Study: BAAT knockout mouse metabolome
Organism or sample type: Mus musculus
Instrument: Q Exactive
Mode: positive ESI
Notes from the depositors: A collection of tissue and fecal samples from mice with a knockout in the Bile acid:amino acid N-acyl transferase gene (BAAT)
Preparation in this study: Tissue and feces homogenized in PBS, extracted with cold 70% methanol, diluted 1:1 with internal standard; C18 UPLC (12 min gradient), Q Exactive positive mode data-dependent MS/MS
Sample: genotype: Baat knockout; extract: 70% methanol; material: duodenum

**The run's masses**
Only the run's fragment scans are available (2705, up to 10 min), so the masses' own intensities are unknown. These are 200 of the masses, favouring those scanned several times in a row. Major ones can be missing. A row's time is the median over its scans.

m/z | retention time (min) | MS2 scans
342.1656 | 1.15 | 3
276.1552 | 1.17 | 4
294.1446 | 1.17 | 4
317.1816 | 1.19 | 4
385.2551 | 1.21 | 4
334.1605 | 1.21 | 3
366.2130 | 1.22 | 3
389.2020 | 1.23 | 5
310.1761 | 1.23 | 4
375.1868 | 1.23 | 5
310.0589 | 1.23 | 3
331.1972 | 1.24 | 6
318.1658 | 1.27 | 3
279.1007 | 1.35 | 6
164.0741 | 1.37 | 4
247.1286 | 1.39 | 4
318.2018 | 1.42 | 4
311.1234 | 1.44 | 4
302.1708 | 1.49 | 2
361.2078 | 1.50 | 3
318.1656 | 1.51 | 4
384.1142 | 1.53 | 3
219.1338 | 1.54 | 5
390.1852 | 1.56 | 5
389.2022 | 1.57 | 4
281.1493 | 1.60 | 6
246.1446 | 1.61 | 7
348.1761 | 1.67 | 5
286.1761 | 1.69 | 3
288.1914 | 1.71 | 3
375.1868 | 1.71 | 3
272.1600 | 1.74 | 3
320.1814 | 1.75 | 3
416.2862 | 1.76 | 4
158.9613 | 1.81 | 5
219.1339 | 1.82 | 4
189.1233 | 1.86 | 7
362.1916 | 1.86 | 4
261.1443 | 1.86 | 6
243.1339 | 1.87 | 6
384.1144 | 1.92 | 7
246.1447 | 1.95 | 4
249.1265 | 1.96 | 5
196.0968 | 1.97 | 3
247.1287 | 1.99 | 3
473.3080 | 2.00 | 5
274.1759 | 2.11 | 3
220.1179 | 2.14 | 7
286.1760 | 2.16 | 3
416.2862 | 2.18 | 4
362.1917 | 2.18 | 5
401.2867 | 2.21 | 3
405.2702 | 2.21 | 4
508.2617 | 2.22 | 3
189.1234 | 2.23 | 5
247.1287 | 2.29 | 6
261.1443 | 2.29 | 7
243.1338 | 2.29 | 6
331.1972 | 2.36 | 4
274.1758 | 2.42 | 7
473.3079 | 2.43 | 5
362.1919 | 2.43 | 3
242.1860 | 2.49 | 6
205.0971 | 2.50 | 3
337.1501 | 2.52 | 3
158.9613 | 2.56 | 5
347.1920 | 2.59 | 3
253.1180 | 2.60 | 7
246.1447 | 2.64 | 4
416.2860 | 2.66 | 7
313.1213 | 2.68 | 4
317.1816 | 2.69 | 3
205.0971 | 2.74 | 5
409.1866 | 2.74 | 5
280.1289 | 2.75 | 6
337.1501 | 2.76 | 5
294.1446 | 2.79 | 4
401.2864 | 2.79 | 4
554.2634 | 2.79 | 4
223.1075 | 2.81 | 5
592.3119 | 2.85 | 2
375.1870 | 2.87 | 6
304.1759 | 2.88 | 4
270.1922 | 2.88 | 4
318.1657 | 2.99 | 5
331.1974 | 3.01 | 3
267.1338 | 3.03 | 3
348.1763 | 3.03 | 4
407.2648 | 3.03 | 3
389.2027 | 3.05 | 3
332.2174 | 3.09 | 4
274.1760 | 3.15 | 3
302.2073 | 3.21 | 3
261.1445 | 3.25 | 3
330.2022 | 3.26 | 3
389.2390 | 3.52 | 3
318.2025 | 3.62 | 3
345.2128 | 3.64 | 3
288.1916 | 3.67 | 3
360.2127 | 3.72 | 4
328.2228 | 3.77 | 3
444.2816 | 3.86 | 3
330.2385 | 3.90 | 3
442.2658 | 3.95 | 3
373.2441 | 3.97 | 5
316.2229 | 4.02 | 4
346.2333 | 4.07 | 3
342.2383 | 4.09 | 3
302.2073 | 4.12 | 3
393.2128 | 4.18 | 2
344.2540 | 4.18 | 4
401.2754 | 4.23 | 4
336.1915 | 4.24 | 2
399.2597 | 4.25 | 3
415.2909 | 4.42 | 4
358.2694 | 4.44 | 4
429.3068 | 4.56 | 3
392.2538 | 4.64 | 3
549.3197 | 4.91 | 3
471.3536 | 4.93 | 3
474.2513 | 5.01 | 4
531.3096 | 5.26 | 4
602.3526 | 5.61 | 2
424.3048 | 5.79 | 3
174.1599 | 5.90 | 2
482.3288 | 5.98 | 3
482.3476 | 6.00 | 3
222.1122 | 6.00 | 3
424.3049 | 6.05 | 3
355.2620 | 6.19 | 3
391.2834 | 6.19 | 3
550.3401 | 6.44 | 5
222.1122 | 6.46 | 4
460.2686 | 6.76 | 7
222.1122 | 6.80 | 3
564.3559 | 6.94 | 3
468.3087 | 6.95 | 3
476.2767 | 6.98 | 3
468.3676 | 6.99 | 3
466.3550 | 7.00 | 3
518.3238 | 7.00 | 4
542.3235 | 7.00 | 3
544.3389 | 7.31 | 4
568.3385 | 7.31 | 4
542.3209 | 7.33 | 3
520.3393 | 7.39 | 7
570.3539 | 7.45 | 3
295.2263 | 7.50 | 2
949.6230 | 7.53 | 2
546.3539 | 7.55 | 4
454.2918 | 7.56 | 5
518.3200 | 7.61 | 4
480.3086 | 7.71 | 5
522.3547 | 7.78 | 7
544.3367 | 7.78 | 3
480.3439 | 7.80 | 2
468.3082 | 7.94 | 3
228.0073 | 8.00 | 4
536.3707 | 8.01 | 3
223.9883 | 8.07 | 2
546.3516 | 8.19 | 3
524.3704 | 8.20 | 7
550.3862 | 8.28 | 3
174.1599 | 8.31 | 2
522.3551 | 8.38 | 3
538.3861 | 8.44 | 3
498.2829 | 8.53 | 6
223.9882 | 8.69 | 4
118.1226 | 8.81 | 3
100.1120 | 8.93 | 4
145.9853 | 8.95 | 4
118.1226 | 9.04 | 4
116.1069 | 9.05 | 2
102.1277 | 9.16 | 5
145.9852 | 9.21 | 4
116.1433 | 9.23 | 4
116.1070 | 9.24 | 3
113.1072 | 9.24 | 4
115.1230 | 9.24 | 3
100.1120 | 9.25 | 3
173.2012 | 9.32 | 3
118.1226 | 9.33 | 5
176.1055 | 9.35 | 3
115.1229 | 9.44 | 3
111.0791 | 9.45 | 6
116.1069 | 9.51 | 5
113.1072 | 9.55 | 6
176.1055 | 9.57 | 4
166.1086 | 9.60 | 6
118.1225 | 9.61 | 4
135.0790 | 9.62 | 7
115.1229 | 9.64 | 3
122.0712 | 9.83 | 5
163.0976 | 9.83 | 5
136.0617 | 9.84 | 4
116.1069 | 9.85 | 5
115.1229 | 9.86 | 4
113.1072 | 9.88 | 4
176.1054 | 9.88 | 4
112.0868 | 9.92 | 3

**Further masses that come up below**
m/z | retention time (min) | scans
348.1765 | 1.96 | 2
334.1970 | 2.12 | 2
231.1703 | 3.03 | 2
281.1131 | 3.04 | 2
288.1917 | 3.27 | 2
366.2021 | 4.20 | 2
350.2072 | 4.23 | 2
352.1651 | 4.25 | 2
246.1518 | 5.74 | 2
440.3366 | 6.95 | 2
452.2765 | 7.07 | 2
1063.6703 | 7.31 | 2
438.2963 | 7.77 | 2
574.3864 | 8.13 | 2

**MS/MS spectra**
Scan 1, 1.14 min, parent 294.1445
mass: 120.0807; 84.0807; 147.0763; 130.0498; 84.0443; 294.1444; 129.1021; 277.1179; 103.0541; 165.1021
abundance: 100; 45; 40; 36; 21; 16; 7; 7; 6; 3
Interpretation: Level 3: C14H19N3O4 | [M+H]+ | Phe-Gln or isomer | NC(=O)CCC(NC(=O)C(N)Cc1ccccc1)C(=O)O.
Peak assignments: 294.1444: C14H20N3O4+ precursor | 277.1179: C14H17N2O4+ (loss of NH3) | 165.1021: C9H13N2O+ | 147.0763: C5H11N2O3+ | 130.0498: C5H8NO3+ | 129.1021: C6H13N2O+ | 120.0807: C8H10N+ | 84.0807: C5H10N+ | 84.0443: C4H6NO+

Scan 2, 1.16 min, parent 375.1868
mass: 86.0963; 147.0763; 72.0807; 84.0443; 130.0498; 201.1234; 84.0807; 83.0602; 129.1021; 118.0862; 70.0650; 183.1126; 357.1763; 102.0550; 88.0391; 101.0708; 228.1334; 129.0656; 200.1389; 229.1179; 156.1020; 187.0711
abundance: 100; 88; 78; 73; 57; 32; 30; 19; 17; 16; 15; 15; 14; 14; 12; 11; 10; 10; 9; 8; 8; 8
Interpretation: Tentatively Leu-Asp-Gln, CC(C)CC(N)C(=O)NC(CC(=O)O)C(=O)NC(CCC(N)=O)C(=O)O or a related isomer (C15H26N4O7, [M+H]+). (p = 0.52). Likely class: Polypeptides.
Peak assignments: 357.1763: C15H25N4O6+ (loss of H2O) | 229.1179: C10H17N2O4+ | 228.1334: C10H18N3O3+ | 201.1234: C9H17N2O3+ | 200.1389: C9H18N3O2+ | 187.0711: C7H11N2O4+ | 183.1126: C9H15N2O2+ | 156.1020: C8H14NO2+ | 147.0763: C5H11N2O3+ | 130.0498: C5H8NO3+ | 129.1021: C6H13N2O+ | 129.0656: C5H9N2O2+ | 118.0862: C5H12NO2+ | 102.0550: C4H8NO2+ | 101.0708: C4H9N2O+ | 88.0391: C3H6NO2+ | 86.0963: C5H12N+ | 84.0807: C5H10N+ | 84.0443: C4H6NO+ | 83.0602: C4H7N2+ | 72.0807: C4H10N+ | 70.0650: C4H8N+
Ranked candidates for C15H26N4O7 [M+H]+: 16% Leu-Asp-Gln, CC(C)CC(N)C(=O)NC(CC(=O)O)C(=O)NC(CCC(N)=O)C(=O)O | 84% other

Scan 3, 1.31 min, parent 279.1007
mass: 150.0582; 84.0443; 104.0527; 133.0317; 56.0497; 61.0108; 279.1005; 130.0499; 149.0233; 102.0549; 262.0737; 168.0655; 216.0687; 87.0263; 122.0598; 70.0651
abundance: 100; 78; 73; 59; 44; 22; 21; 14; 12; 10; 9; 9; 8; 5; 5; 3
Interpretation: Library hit: gamma-Glutamylmethionine; C10H18N2O5S; [M+H]+; NC(CCC(O)=NC(CCSC)C(=O)O)C(=O)O. Stereochemistry is not determined.
Peak assignments: 279.1005: C10H19N2O5S+ precursor | 262.0737: C10H16NO5S+ (loss of NH3) | 216.0687: C9H14NO3S+ (loss of CH5NO2) | 168.0655: C8H10NO3+ | 150.0582: C5H12NO2S+ | 133.0317: C5H9O2S+ | 130.0499: C5H8NO3+ | 122.0598: C7H8NO+ | 104.0527: C4H10NS+ | 102.0549: C4H8NO2+ | 87.0263: C4H7S+ | 84.0443: C4H6NO+ | 61.0108: C2H5S+ | 56.0497: C3H6N+

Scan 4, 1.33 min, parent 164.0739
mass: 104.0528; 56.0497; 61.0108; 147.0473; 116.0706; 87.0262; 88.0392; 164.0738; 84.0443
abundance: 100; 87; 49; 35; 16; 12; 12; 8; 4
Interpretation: Level 2: Methionine methyl ester | C6H13NO2S | [M+H]+ | COC(=O)C(N)CCSC. Belongs to Carboxylic acids and derivatives.
Peak assignments: 164.0738: C6H14NO2S+ precursor | 147.0473: C6H11O2S+ (loss of NH3) | 116.0706: C5H10NO2+ (loss of CH4S) | 104.0528: C4H10NS+ (loss of C2H4O2) | 88.0392: C3H6NO2+ (loss of C3H8S) | 87.0262: C4H7S+ (loss of C2H7NO2) | 84.0443: C4H6NO+ | 61.0108: C2H5S+ | 56.0497: C3H6N+

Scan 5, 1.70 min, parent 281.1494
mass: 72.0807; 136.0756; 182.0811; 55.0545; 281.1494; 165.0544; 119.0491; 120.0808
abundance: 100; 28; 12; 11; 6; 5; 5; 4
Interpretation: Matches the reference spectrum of Val-Tyr. Formula C14H20N2O4, ion [M+H]+, structure O=C(NC(Cc1ccc(O)cc1)C(=O)O)C(N)C(C)C. (Organic acids and derivatives > Carboxylic acids and derivatives).
Peak assignments: 281.1494: C14H21N2O4+ precursor | 182.0811: C9H12NO3+ (loss of C5H9NO) | 165.0544: C9H9O3+ | 136.0756: C8H10NO+ tyrosine immonium | 119.0491: C8H7O+ | 72.0807: C4H10N+ valine immonium | 55.0545: C4H7+

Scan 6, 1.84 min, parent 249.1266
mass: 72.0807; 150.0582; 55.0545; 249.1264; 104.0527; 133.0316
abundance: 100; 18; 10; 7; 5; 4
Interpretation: C10H20N2O3S, [M+H]+, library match (level 2). SMILES CSCCC(NC(=O)C(N)C(C)C)C(=O)O Stereochemistry is not determined. Class: Organic acids and derivatives / Carboxylic acids and derivatives.
Peak assignments: 249.1264: C10H21N2O3S+ precursor | 150.0582: C5H12NO2S+ (loss of C5H9NO) | 133.0316: C5H9O2S+ | 104.0527: C4H10NS+ | 72.0807: C4H10N+ valine immonium | 55.0545: C4H7+

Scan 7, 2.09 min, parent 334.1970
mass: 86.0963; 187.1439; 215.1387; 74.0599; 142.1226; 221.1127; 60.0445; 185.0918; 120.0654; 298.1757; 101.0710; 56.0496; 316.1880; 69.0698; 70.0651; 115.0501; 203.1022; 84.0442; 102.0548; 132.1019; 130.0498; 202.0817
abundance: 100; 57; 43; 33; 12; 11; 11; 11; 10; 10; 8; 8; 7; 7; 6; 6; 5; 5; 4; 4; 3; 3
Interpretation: Tentatively Leu-Thr-Thr, CC(C)CC(N)C(=O)NC(C(=O)NC(C(=O)O)C(C)O)C(C)O or a related isomer (C14H27N3O6, [M+H]+). (p = 0.51).
Peak assignments: 298.1757: C14H24N3O4+ (loss of 2 H2O) | 221.1127: C8H17N2O5+ | 215.1387: C10H19N2O3+ | 203.1022: C8H15N2O4+ | 187.1439: C9H19N2O2+ | 185.0918: C8H13N2O3+ | 142.1226: C8H16NO+ | 120.0654: C4H10NO3+ | 115.0501: C4H7N2O2+ | 102.0548: C4H8NO2+ | 101.0710: C4H9N2O+ | 86.0963: C5H12N+ | 84.0442: C4H6NO+ | 74.0599: C3H8NO+ | 70.0651: C4H8N+ | 69.0698: C5H9+ | 60.0445: C2H6NO+ | 56.0496: C3H6N+
Ranked candidates for C14H27N3O6 [M+H]+: 28% Leu-Thr-Thr, CC(C)CC(N)C(=O)NC(C(=O)NC(C(=O)O)C(C)O)C(C)O | 8% Ile-Thr-Thr, CCC(C)C(N)C(=O)NC(C(=O)NC(C(=O)O)C(C)O)C(C)O | 64% other

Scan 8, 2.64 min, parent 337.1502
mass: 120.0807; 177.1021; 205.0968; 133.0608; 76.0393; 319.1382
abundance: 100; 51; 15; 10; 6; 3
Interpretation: Tentatively NCC(=O)NC(Cc1ccccc1)C(=O)NCC(=O)NCC(=O)O or a related isomer (C15H20N4O5, [M+H]+). (p = 0.68). Likely class: Polypeptides.
Peak assignments: 205.0968: C11H13N2O2+ | 177.1021: C10H13N2O+ | 133.0608: C4H9N2O3+ | 120.0807: C8H10N+ | 76.0393: C2H6NO2+

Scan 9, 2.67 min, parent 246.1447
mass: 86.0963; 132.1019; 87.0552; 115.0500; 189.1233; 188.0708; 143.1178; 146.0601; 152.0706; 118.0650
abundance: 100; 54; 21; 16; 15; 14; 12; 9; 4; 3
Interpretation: Tentatively Gly-Gly-Leu, CC(C)CC(NC(=O)CNC(=O)CN)C(=O)O or a related isomer (C10H19N3O4, [M+H]+). (p = 0.63).
Peak assignments: 189.1233: C8H17N2O3+ (loss of C2H3NO) | 152.0706: C8H10NO2+ | 146.0601: C9H8NO+ | 143.1178: C7H15N2O+ | 132.1019: C6H14NO2+ | 115.0500: C4H7N2O2+ | 87.0552: C3H7N2O+ | 86.0963: C5H12N+

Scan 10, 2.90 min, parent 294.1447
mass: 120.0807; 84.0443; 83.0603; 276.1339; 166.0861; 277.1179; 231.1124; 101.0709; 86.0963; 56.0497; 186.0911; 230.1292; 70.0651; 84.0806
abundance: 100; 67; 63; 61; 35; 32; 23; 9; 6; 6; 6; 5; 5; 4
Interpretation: Tentatively Gln-Phe, NC(=O)CCC(N)C(=O)NC(Cc1ccccc1)C(=O)O or a related isomer (C14H19N3O4, [M+H]+). (p = 0.70).
Peak assignments: 277.1179: C14H17N2O4+ (loss of NH3) | 276.1339: C14H18N3O3+ (loss of H2O) | 231.1124: C13H15N2O2+ (loss of CH5NO2) | 230.1292: C13H16N3O+ (loss of CH2O2 + H2O) | 186.0911: C12H12NO+ | 166.0861: C9H12NO2+ | 120.0807: C8H10N+ | 101.0709: C4H9N2O+ | 86.0963: C5H12N+ | 84.0806: C5H10N+ | 84.0443: C4H6NO+ | 83.0603: C4H7N2+ | 70.0651: C4H8N+ | 56.0497: C3H6N+

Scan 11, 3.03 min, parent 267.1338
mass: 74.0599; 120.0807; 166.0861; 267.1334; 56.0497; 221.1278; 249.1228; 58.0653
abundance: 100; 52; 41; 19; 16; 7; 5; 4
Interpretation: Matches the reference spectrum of H-Thr-Phe-OH. Formula C13H18N2O4, ion [M+H]+, structure CC(O)C(N)C(=O)NC(Cc1ccccc1)C(=O)O. Isomers are not excluded.
Peak assignments: 267.1334: C13H19N2O4+ precursor | 249.1228: C13H17N2O3+ (loss of H2O) | 221.1278: C12H17N2O2+ (loss of CH2O2) | 166.0861: C9H12NO2+ | 120.0807: C8H10N+ phenylalanine immonium | 74.0599: C3H8NO+ | 58.0653: C3H8N+ | 56.0497: C3H6N+

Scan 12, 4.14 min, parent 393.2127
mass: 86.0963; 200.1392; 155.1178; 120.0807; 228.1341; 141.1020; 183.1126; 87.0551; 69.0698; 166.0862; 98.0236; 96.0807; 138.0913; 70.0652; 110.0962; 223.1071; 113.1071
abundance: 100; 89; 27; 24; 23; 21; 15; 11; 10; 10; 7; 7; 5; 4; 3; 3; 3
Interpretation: Tentatively Asn-Ile-Phe, CCC(C)C(NC(=O)C(N)CC(N)=O)C(=O)NC(Cc1ccccc1)C(=O)O or a related isomer (C19H28N4O5, [M+H]+). (p = 0.52). Likely class: Polypeptides.
Peak assignments: 228.1341: C10H18N3O3+ | 200.1392: C9H18N3O2+ | 183.1126: C9H15N2O2+ | 166.0862: C9H12NO2+ | 155.1178: C8H15N2O+ | 141.1020: C7H13N2O+ | 138.0913: C8H12NO+ | 120.0807: C8H10N+ | 98.0236: C4H4NO2+ | 96.0807: C6H10N+ | 87.0551: C3H7N2O+ | 86.0963: C5H12N+ | 69.0698: C5H9+
Ranked candidates for C19H28N4O5 [M+H]+: 10% Asn-Ile-Phe, CCC(C)C(NC(=O)C(N)CC(N)=O)C(=O)NC(Cc1ccccc1)C(=O)O | 8% Asn-Leu-Phe, CC(C)CC(NC(=O)C(N)CC(N)=O)C(=O)NC(Cc1ccccc1)C(=O)O | 82% other

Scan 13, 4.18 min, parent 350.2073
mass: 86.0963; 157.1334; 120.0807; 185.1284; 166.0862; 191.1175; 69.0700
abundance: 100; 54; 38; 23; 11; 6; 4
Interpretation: [M+H]+ of C18H27N3O4; probably Ile-Ala-Phe, CCC(C)C(N)C(=O)NC(C)C(=O)NC(Cc1ccccc1)C(=O)O or a near isomer. (p = 0.73). Likely class: Polypeptides.
Peak assignments: 191.1175: C11H15N2O+ | 185.1284: C9H17N2O2+ | 166.0862: C9H12NO2+ | 157.1334: C8H17N2O+ | 120.0807: C8H10N+ | 86.0963: C5H12N+ | 69.0700: C5H9+

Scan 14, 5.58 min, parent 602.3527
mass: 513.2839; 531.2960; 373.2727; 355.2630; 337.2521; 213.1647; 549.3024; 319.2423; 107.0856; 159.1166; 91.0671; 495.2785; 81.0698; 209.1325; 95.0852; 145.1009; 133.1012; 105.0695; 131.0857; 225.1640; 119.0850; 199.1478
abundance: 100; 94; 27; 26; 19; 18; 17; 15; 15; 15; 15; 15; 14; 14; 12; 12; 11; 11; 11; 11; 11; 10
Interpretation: Tentatively choloyl-24-O-(beta-glucuronate), CC(CCC(=O)OC1OC(C(=O)O)C(O)C(O)C1O)C1CCC2C3C(O)CC4CC(O)CCC4(C)C3CC(O)C12C or a related isomer (C30H48O11, [M+NH4]+). (p = 0.52). Likely class: Steroids and steroid derivatives.
Peak assignments: 531.2960: C30H43O8+ | 513.2839: C30H41O7+ | 495.2785: C23H43O11+ | 373.2727: C24H37O3+ | 319.2423: C24H31+ | 225.1640: C17H21+ | 209.1325: C16H17+ | 199.1478: C15H19+ | 159.1166: C12H15+ | 145.1009: C11H13+ | 133.1012: C10H13+ | 131.0857: C10H11+ | 119.0850: C9H11+ | 107.0856: C8H11+ | 105.0695: C8H9+ | 95.0852: C7H11+ | 81.0698: C6H9+
Ranked candidates for C30H48O11 [M+NH4]+: 16% choloyl-24-O-(beta-glucuronate), CC(CCC(=O)OC1OC(C(=O)O)C(O)C(O)C1O)C1CCC2C3C(O)CC4CC(O)CCC4(C)C3CC(O)C12C | 5% Cholic acid glucuronide, CC(CCC(=O)O)C1CCC2C3C(O)CC4CC(OC5OC(C(=O)O)C(O)C(O)C5O)CCC4(C)C3CC(O)C12C | 79% other

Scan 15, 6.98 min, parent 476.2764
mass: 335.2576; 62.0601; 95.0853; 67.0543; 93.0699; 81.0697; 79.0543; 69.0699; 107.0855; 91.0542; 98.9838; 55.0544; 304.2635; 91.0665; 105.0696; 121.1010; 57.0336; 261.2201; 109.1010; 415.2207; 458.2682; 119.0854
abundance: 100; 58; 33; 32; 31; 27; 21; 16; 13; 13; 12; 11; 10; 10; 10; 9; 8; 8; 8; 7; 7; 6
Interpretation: Fragments are those of a lysophosphatidylethanolamine. Mass fits LPE 18:3, C23H42NO7P, as [M+H]+.
Peak assignments: 335.2576: C21H35O3+ | 304.2635: C20H34NO+ | 261.2201: C18H29O+ | 121.1010: C9H13+ | 119.0854: C9H11+ | 109.1010: C8H13+ | 107.0855: C8H11+ | 105.0696: C8H9+ | 98.9838: H4O4P+ | 95.0853: C7H11+ | 93.0699: C7H9+ | 91.0542: C7H7+ | 81.0697: C6H9+ | 79.0543: C6H7+ | 69.0699: C5H9+ | 67.0543: C5H7+ | 62.0601: C2H8NO+ | 57.0336: C3H5O+ | 55.0544: C4H7+

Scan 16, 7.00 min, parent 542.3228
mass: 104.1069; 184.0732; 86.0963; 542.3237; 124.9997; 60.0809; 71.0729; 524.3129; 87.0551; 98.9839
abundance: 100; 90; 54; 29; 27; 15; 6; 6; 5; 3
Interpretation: Level 3: LPC 20:5 | C28H48NO7P | [M+H]+. The chain is known only by its carbons and double bonds.
Peak assignments: 542.3237: C28H49NO7P+ precursor | 524.3129: C28H47NO6P+ (loss of H2O) | 184.0732: C5H15NO4P+ | 124.9997: C2H6O4P+ | 104.1069: C5H14NO+ | 86.0963: C5H12N+ | 60.0809: C3H10N+

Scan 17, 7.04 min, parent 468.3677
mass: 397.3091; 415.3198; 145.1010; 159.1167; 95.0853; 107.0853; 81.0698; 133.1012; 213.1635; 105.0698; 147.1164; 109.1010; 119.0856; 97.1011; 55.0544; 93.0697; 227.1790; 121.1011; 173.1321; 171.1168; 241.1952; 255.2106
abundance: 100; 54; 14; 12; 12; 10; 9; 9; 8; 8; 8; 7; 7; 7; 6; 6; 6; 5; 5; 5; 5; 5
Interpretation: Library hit: trihydroxycholestanoic acid; C27H46O5; [M+NH4]+; CC(CCCC(C)C1CCC2C3C(O)CC4CC(O)CCC4(C)C3CC(O)C12C)C(=O)O. Isomers are not excluded. Compound class: Lipids and lipid-like molecules / Steroids and steroid derivatives.
Peak assignments: 415.3198: C27H43O3+ (loss of 2 H2O + NH3) | 397.3091: C27H41O2+ | 255.2106: C19H27+ | 241.1952: C18H25+ | 227.1790: C17H23+ | 213.1635: C16H21+ | 173.1321: C13H17+ | 171.1168: C13H15+ | 159.1167: C12H15+ | 147.1164: C11H15+ | 145.1010: C11H13+ | 133.1012: C10H13+ | 121.1011: C9H13+ | 119.0856: C9H11+ | 109.1010: C8H13+ | 107.0853: C8H11+ | 105.0698: C8H9+ | 97.1011: C7H13+ | 95.0853: C7H11+ | 93.0697: C7H9+ | 81.0698: C6H9+

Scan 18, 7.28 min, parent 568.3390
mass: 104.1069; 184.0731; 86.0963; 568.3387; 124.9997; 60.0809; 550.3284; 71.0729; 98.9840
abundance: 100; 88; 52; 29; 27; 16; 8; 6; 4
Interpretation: lysophosphatidylcholine; LPC 22:6; C30H50NO7P; [M+H]+. The chain is known only by its carbons and double bonds.
Peak assignments: 568.3387: C30H51NO7P+ precursor | 550.3284: C30H49NO6P+ (loss of H2O) | 184.0731: C5H15NO4P+ | 124.9997: C2H6O4P+ | 104.1069: C5H14NO+ | 86.0963: C5H12N+ | 60.0809: C3H10N+

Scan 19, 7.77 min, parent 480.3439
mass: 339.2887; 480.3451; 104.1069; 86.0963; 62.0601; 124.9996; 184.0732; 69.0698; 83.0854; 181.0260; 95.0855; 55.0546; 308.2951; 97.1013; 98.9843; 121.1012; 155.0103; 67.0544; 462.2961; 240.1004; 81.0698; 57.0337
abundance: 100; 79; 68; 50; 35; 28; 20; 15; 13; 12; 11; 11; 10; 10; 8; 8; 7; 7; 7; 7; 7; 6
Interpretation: Probably LPC O-16:1, C24H50NO6P, as [M+H]+. (p = 0.85).
Peak assignments: 480.3451: C24H51NO6P+ precursor | 339.2887: C21H39O3+ | 308.2951: C20H38NO+ | 184.0732: C5H15NO4P+ | 181.0260: C5H10O5P+ | 155.0103: C3H8O5P+ | 124.9996: C2H6O4P+ | 121.1012: C9H13+ | 104.1069: C5H14NO+ | 98.9843: H4O4P+ | 97.1013: C7H13+ | 95.0855: C7H11+ | 86.0963: C5H12N+ | 83.0854: C6H11+ | 81.0698: C6H9+ | 69.0698: C5H9+ | 67.0544: C5H7+ | 62.0601: C2H8NO+ | 57.0337: C3H5O+ | 55.0546: C4H7+

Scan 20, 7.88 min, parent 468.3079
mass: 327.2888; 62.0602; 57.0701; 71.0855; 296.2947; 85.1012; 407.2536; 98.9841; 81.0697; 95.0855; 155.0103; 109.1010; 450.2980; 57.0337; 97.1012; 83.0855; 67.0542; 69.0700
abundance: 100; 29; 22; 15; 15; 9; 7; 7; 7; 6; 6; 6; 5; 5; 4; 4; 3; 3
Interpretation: Fragments are those of a lysophosphatidylethanolamine. Mass fits LPE 17:0, C22H46NO7P, as [M+H]+. Branching and the place of the chain on the backbone are not determined.
Peak assignments: 450.2980: C22H45NO6P+ (loss of H2O) | 327.2888: C20H39O3+ | 296.2947: C19H38NO+ | 155.0103: C3H8O5P+ | 109.1010: C8H13+ | 98.9841: H4O4P+ | 97.1012: C7H13+ | 95.0855: C7H11+ | 85.1012: C6H13+ | 83.0855: C6H11+ | 81.0697: C6H9+ | 71.0855: C5H11+ | 62.0602: C2H8NO+ | 57.0701: C4H9+ | 57.0337: C3H5O+

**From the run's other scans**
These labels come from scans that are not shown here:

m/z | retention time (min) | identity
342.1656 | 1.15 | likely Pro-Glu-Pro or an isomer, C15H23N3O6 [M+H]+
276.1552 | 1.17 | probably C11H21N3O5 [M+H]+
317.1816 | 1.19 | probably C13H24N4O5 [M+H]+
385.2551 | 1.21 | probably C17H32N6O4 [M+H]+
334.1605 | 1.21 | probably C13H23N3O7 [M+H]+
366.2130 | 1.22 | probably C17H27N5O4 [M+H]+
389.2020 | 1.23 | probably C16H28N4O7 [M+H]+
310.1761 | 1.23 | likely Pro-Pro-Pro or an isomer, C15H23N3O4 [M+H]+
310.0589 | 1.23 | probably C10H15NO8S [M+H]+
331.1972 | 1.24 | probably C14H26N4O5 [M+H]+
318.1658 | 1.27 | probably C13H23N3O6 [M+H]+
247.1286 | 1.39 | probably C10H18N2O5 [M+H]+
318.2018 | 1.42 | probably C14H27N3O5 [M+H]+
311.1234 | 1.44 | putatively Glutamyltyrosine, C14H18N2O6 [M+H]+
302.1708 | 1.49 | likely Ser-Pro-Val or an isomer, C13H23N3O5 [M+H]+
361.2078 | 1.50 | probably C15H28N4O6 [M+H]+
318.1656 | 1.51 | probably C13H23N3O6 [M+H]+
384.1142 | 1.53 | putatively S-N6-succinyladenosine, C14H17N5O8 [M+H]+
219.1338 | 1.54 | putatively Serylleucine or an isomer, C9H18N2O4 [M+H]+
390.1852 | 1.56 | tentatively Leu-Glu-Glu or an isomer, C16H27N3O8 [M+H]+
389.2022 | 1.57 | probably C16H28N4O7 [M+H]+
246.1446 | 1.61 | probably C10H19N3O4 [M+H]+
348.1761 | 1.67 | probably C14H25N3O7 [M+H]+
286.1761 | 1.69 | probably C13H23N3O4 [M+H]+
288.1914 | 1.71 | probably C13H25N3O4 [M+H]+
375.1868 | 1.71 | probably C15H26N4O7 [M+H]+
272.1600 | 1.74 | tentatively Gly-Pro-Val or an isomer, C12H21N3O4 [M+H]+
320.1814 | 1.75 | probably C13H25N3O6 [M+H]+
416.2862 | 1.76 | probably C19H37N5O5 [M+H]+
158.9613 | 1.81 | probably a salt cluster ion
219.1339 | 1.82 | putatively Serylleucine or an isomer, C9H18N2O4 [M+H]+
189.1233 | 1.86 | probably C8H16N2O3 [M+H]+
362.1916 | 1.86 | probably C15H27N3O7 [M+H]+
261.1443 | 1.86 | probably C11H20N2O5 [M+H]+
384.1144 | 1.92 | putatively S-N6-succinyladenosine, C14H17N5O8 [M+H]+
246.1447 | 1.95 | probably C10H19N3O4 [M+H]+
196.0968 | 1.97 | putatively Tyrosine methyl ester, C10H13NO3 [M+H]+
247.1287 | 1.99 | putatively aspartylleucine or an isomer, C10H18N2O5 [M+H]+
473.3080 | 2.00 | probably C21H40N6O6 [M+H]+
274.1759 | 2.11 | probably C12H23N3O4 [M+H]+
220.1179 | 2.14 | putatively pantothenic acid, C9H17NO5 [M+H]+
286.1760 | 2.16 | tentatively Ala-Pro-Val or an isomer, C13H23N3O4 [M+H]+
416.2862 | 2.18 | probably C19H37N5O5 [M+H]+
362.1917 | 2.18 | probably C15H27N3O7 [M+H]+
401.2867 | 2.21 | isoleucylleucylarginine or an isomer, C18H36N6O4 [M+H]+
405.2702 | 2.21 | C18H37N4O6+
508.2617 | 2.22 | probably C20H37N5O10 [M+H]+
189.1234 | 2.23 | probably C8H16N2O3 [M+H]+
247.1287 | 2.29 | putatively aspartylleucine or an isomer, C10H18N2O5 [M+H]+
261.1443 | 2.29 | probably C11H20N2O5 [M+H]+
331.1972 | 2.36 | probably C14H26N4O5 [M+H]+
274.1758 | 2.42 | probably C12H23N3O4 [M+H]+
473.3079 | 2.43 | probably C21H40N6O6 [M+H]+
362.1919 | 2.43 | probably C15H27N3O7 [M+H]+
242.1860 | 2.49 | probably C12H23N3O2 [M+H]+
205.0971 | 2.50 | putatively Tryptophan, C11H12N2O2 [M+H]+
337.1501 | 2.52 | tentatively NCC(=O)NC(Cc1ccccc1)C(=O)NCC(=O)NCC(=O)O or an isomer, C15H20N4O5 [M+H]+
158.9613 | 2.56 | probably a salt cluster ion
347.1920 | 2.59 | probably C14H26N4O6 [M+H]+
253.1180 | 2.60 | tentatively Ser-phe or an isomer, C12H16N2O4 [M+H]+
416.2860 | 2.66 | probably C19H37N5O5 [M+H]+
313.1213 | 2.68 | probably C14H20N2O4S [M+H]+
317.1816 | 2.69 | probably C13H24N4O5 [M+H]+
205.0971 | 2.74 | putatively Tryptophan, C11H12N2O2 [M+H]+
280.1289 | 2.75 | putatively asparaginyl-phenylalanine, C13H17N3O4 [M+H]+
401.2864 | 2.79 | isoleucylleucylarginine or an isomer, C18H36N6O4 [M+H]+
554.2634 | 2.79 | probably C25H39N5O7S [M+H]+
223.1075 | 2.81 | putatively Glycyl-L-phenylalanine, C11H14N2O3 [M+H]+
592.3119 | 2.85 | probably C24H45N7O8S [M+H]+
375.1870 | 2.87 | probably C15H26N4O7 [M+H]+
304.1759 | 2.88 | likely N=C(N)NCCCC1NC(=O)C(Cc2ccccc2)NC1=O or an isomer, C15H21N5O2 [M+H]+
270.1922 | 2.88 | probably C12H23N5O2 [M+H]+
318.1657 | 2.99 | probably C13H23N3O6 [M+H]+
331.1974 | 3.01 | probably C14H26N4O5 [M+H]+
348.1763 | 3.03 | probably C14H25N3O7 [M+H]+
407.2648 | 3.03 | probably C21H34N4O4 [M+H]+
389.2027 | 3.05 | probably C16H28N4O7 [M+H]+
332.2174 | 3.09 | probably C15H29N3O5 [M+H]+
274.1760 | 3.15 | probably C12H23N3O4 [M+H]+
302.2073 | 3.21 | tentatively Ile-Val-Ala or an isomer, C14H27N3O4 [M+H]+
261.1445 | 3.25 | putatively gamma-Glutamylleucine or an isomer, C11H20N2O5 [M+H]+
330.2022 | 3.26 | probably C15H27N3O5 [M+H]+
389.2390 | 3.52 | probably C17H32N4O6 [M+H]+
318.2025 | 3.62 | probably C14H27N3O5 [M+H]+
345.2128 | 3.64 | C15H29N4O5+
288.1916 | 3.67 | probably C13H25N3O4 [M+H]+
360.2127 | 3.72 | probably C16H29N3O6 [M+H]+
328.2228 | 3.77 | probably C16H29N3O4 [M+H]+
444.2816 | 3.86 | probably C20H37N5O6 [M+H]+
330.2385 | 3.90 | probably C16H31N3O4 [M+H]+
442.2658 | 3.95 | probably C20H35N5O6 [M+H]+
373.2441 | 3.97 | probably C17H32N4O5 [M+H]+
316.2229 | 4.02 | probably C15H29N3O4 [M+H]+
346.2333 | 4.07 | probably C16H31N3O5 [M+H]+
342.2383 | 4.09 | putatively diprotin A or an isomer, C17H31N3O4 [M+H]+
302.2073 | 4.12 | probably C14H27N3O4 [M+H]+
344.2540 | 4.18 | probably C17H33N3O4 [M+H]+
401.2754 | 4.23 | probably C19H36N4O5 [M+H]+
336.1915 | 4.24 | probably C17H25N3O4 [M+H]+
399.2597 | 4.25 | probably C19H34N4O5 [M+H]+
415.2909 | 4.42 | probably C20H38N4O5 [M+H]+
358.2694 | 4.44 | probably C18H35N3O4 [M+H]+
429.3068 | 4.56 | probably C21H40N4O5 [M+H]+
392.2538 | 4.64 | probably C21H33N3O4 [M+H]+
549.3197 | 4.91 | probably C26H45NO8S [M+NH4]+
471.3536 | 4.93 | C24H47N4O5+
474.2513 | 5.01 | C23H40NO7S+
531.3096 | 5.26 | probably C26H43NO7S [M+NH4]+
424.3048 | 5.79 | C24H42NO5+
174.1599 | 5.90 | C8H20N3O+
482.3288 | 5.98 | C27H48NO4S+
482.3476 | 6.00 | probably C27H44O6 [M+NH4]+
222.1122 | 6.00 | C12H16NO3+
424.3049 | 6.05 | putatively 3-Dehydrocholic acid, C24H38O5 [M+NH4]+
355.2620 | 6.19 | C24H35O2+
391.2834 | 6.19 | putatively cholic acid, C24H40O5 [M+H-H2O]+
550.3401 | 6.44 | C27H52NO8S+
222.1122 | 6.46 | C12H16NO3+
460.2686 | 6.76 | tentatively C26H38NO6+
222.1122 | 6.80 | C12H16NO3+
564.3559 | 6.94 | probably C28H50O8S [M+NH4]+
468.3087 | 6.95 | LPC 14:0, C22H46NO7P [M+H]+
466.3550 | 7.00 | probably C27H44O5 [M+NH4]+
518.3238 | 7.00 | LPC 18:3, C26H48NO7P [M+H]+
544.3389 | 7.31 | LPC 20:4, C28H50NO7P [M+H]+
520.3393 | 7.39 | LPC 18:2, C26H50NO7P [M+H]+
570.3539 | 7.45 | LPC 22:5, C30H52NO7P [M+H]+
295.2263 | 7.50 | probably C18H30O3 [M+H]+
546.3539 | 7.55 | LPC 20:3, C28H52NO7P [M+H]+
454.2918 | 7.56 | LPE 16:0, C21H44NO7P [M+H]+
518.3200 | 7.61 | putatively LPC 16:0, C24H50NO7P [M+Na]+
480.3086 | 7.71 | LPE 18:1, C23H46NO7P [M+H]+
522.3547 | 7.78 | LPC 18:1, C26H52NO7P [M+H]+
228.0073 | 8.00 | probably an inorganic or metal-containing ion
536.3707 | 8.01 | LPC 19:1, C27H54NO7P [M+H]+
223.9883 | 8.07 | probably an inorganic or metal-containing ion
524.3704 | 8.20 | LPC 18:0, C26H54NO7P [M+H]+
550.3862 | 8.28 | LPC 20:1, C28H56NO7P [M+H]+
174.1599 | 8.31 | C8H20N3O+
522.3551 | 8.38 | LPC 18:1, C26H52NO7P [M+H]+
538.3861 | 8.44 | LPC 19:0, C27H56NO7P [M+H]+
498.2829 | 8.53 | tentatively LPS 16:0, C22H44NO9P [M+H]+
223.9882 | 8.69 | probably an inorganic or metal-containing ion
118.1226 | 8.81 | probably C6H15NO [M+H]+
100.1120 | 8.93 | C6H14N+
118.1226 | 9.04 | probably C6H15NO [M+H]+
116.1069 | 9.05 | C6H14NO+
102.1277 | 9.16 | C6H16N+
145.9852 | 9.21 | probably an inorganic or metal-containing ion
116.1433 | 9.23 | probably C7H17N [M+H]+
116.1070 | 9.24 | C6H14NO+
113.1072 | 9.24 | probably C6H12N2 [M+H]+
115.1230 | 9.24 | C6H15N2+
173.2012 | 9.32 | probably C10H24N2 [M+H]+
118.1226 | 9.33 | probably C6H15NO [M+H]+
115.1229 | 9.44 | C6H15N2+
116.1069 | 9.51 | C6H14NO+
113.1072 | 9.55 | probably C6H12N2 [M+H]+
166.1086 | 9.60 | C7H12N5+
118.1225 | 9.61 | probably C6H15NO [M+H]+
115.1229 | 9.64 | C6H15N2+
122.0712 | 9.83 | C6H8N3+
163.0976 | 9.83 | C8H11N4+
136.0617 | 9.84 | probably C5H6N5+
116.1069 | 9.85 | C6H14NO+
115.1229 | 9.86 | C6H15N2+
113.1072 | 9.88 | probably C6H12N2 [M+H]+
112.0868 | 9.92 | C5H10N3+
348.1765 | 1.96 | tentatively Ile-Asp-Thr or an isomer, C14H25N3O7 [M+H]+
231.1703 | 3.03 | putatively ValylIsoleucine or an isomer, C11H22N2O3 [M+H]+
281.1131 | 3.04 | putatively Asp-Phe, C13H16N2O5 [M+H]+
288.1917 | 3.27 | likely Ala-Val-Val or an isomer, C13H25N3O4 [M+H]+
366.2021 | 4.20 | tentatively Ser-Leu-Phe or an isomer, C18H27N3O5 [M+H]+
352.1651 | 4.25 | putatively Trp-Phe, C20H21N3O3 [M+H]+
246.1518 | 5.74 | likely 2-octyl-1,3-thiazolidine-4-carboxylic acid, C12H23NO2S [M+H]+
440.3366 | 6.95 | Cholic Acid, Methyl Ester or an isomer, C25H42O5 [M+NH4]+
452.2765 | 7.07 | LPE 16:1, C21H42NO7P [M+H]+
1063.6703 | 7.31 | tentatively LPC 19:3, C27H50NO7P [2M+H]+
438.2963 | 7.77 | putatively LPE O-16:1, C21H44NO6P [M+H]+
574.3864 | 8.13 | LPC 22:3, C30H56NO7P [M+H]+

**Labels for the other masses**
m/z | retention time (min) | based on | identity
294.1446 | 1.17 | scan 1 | tentatively Phe-Gln or an isomer, C14H19N3O4 [M+H]+
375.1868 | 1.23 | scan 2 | tentatively Leu-Asp-Gln or an isomer, C15H26N4O7 [M+H]+
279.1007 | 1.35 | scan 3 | putatively gamma-Glutamylmethionine, C10H18N2O5S [M+H]+
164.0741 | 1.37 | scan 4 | putatively Methionine methyl ester, C6H13NO2S [M+H]+
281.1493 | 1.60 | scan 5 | putatively Val-Tyr, C14H20N2O4 [M+H]+
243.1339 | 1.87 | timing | probably [M+H-H2O]+ of the molecule that gives 261.1443 (C11H20N2O5)
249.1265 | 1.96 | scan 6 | putatively CSCCC(NC(=O)C(N)C(C)C)C(=O)O, C10H20N2O3S [M+H]+
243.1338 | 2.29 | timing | probably [M+H-H2O]+ of the molecule that gives 261.1443 (C11H20N2O5)
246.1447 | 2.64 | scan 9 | tentatively Gly-Gly-Leu or an isomer, C10H19N3O4 [M+H]+
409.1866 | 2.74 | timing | probably [2M+H]+ of the molecule that gives 205.0971 (putatively Tryptophan)
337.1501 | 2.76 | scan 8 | tentatively NCC(=O)NC(Cc1ccccc1)C(=O)NCC(=O)NCC(=O)O or an isomer, C15H20N4O5 [M+H]+
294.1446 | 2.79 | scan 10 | tentatively Gln-Phe or an isomer, C14H19N3O4 [M+H]+
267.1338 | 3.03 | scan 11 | putatively H-Thr-Phe-OH, C13H18N2O4 [M+H]+
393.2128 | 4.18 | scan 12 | tentatively Asn-Ile-Phe or an isomer, C19H28N4O5 [M+H]+
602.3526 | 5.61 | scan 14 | tentatively choloyl-24-O-(beta-glucuronate) or an isomer, C30H48O11 [M+NH4]+
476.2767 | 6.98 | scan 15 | LPE 18:3, C23H42NO7P [M+H]+
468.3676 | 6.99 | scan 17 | putatively trihydroxycholestanoic acid, C27H46O5 [M+NH4]+
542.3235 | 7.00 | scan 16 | LPC 20:5, C28H48NO7P [M+H]+
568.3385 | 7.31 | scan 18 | LPC 22:6, C30H50NO7P [M+H]+
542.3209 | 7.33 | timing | probably [M+Na]+ of the molecule that gives 520.3393 (LPC 18:2)
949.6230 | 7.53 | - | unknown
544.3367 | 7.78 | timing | probably [M+Na]+ of the molecule that gives 522.3547 (LPC 18:1)
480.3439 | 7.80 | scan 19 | likely LPC O-16:1, C24H50NO6P [M+H]+
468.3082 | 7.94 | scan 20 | LPE 17:0, C22H46NO7P [M+H]+
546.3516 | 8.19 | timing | probably [M+Na]+ of the molecule that gives 524.3704 (LPC 18:0)
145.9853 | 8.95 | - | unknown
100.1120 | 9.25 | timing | probably [M+H-H2O]+ of the molecule that gives 118.1226 (C6H15NO)
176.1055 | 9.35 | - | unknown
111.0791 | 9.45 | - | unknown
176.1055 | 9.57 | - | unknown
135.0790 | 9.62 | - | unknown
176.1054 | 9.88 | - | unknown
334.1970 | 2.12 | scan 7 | tentatively Leu-Thr-Thr or an isomer, C14H27N3O6 [M+H]+
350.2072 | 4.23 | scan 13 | likely Ile-Ala-Phe or an isomer, C18H27N3O4 [M+H]+

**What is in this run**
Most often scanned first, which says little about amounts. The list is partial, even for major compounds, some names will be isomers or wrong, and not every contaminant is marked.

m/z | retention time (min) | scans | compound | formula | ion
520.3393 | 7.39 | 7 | LPC 18:2 | C26H50NO7P | [M+H]+
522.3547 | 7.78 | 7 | LPC 18:1 | C26H52NO7P | [M+H]+
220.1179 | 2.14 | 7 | putatively pantothenic acid | C9H17NO5 | [M+H]+
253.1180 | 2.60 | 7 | tentatively Ser-phe or an isomer | C12H16N2O4 | [M+H]+
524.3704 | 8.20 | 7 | LPC 18:0 | C26H54NO7P | [M+H]+
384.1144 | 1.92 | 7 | putatively S-N6-succinyladenosine | C14H17N5O8 | [M+H]+
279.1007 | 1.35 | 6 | putatively gamma-Glutamylmethionine | C10H18N2O5S | [M+H]+
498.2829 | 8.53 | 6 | tentatively LPS 16:0 | C22H44NO9P | [M+H]+
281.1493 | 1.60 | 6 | putatively Val-Tyr | C14H20N2O4 | [M+H]+
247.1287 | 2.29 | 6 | putatively aspartylleucine or an isomer | C10H18N2O5 | [M+H]+
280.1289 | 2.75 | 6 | putatively asparaginyl-phenylalanine | C13H17N3O4 | [M+H]+
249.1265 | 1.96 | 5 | putatively CSCCC(NC(=O)C(N)C(C)C)C(=O)O | C10H20N2O3S | [M+H]+
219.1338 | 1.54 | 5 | putatively Serylleucine or an isomer | C9H18N2O4 | [M+H]+
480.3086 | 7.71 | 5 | LPE 18:1 | C23H46NO7P | [M+H]+
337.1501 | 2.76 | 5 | tentatively NCC(=O)NC(Cc1ccccc1)C(=O)NCC(=O)NCC(=O)O or an isomer | C15H20N4O5 | [M+H]+
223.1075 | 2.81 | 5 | putatively Glycyl-L-phenylalanine | C11H14N2O3 | [M+H]+
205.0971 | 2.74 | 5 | putatively Tryptophan | C11H12N2O2 | [M+H]+
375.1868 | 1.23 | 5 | tentatively Leu-Asp-Gln or an isomer | C15H26N4O7 | [M+H]+
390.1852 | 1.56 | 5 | tentatively Leu-Glu-Glu or an isomer | C16H27N3O8 | [M+H]+
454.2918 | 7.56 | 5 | LPE 16:0 | C21H44NO7P | [M+H]+
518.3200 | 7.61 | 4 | putatively LPC 16:0 | C24H50NO7P | [M+Na]+
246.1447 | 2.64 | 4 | tentatively Gly-Gly-Leu or an isomer | C10H19N3O4 | [M+H]+
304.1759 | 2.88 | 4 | likely N=C(N)NCCCC1NC(=O)C(Cc2ccccc2)NC1=O or an isomer | C15H21N5O2 | [M+H]+
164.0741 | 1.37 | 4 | putatively Methionine methyl ester | C6H13NO2S | [M+H]+
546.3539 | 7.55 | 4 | LPC 20:3 | C28H52NO7P | [M+H]+
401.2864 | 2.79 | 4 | isoleucylleucylarginine or an isomer | C18H36N6O4 | [M+H]+
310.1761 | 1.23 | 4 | likely Pro-Pro-Pro or an isomer | C15H23N3O4 | [M+H]+
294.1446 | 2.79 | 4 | tentatively Gln-Phe or an isomer | C14H19N3O4 | [M+H]+
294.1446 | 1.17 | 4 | tentatively Phe-Gln or an isomer | C14H19N3O4 | [M+H]+
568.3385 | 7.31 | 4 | LPC 22:6 | C30H50NO7P | [M+H]+
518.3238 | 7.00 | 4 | LPC 18:3 | C26H48NO7P | [M+H]+
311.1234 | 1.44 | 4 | putatively Glutamyltyrosine | C14H18N2O6 | [M+H]+
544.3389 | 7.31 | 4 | LPC 20:4 | C28H50NO7P | [M+H]+
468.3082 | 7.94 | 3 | LPE 17:0 | C22H46NO7P | [M+H]+
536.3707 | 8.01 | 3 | LPC 19:1 | C27H54NO7P | [M+H]+
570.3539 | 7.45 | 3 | LPC 22:5 | C30H52NO7P | [M+H]+
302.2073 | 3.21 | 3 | tentatively Ile-Val-Ala or an isomer | C14H27N3O4 | [M+H]+
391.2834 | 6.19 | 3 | putatively cholic acid | C24H40O5 | [M+H-H2O]+
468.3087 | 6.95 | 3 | LPC 14:0 | C22H46NO7P | [M+H]+
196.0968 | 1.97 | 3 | putatively Tyrosine methyl ester | C10H13NO3 | [M+H]+
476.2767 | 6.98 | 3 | LPE 18:3 | C23H42NO7P | [M+H]+
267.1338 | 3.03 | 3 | putatively H-Thr-Phe-OH | C13H18N2O4 | [M+H]+
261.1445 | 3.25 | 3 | putatively gamma-Glutamylleucine or an isomer | C11H20N2O5 | [M+H]+
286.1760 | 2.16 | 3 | tentatively Ala-Pro-Val or an isomer | C13H23N3O4 | [M+H]+
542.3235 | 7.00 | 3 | LPC 20:5 | C28H48NO7P | [M+H]+
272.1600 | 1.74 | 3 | tentatively Gly-Pro-Val or an isomer | C12H21N3O4 | [M+H]+
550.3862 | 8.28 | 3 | LPC 20:1 | C28H56NO7P | [M+H]+
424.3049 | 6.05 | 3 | putatively 3-Dehydrocholic acid | C24H38O5 | [M+NH4]+
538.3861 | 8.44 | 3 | LPC 19:0 | C27H56NO7P | [M+H]+
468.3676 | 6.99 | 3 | putatively trihydroxycholestanoic acid | C27H46O5 | [M+NH4]+
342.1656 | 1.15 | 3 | likely Pro-Glu-Pro or an isomer | C15H23N3O6 | [M+H]+
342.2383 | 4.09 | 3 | putatively diprotin A or an isomer | C17H31N3O4 | [M+H]+
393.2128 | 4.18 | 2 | tentatively Asn-Ile-Phe or an isomer | C19H28N4O5 | [M+H]+
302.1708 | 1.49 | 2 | likely Ser-Pro-Val or an isomer | C13H23N3O5 | [M+H]+
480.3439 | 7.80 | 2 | likely LPC O-16:1 | C24H50NO6P | [M+H]+
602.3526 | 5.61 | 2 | tentatively choloyl-24-O-(beta-glucuronate) or an isomer | C30H48O11 | [M+NH4]+
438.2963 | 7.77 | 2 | putatively LPE O-16:1 | C21H44NO6P | [M+H]+
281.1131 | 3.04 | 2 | putatively Asp-Phe | C13H16N2O5 | [M+H]+
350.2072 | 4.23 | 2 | likely Ile-Ala-Phe or an isomer | C18H27N3O4 | [M+H]+
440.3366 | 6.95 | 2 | Cholic Acid, Methyl Ester or an isomer | C25H42O5 | [M+NH4]+
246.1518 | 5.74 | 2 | likely 2-octyl-1,3-thiazolidine-4-carboxylic acid | C12H23NO2S | [M+H]+
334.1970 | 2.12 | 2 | tentatively Leu-Thr-Thr or an isomer | C14H27N3O6 | [M+H]+
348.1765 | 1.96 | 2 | tentatively Ile-Asp-Thr or an isomer | C14H25N3O7 | [M+H]+
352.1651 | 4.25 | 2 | putatively Trp-Phe | C20H21N3O3 | [M+H]+
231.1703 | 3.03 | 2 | putatively ValylIsoleucine or an isomer | C11H22N2O3 | [M+H]+
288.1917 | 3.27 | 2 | likely Ala-Val-Val or an isomer | C13H25N3O4 | [M+H]+
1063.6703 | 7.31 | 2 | tentatively LPC 19:3 | C27H50NO7P | [2M+H]+
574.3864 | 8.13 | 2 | LPC 22:3 | C30H56NO7P | [M+H]+
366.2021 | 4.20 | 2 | tentatively Ser-Leu-Phe or an isomer | C18H27N3O5 | [M+H]+
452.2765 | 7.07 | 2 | LPE 16:1 | C21H42NO7P | [M+H]+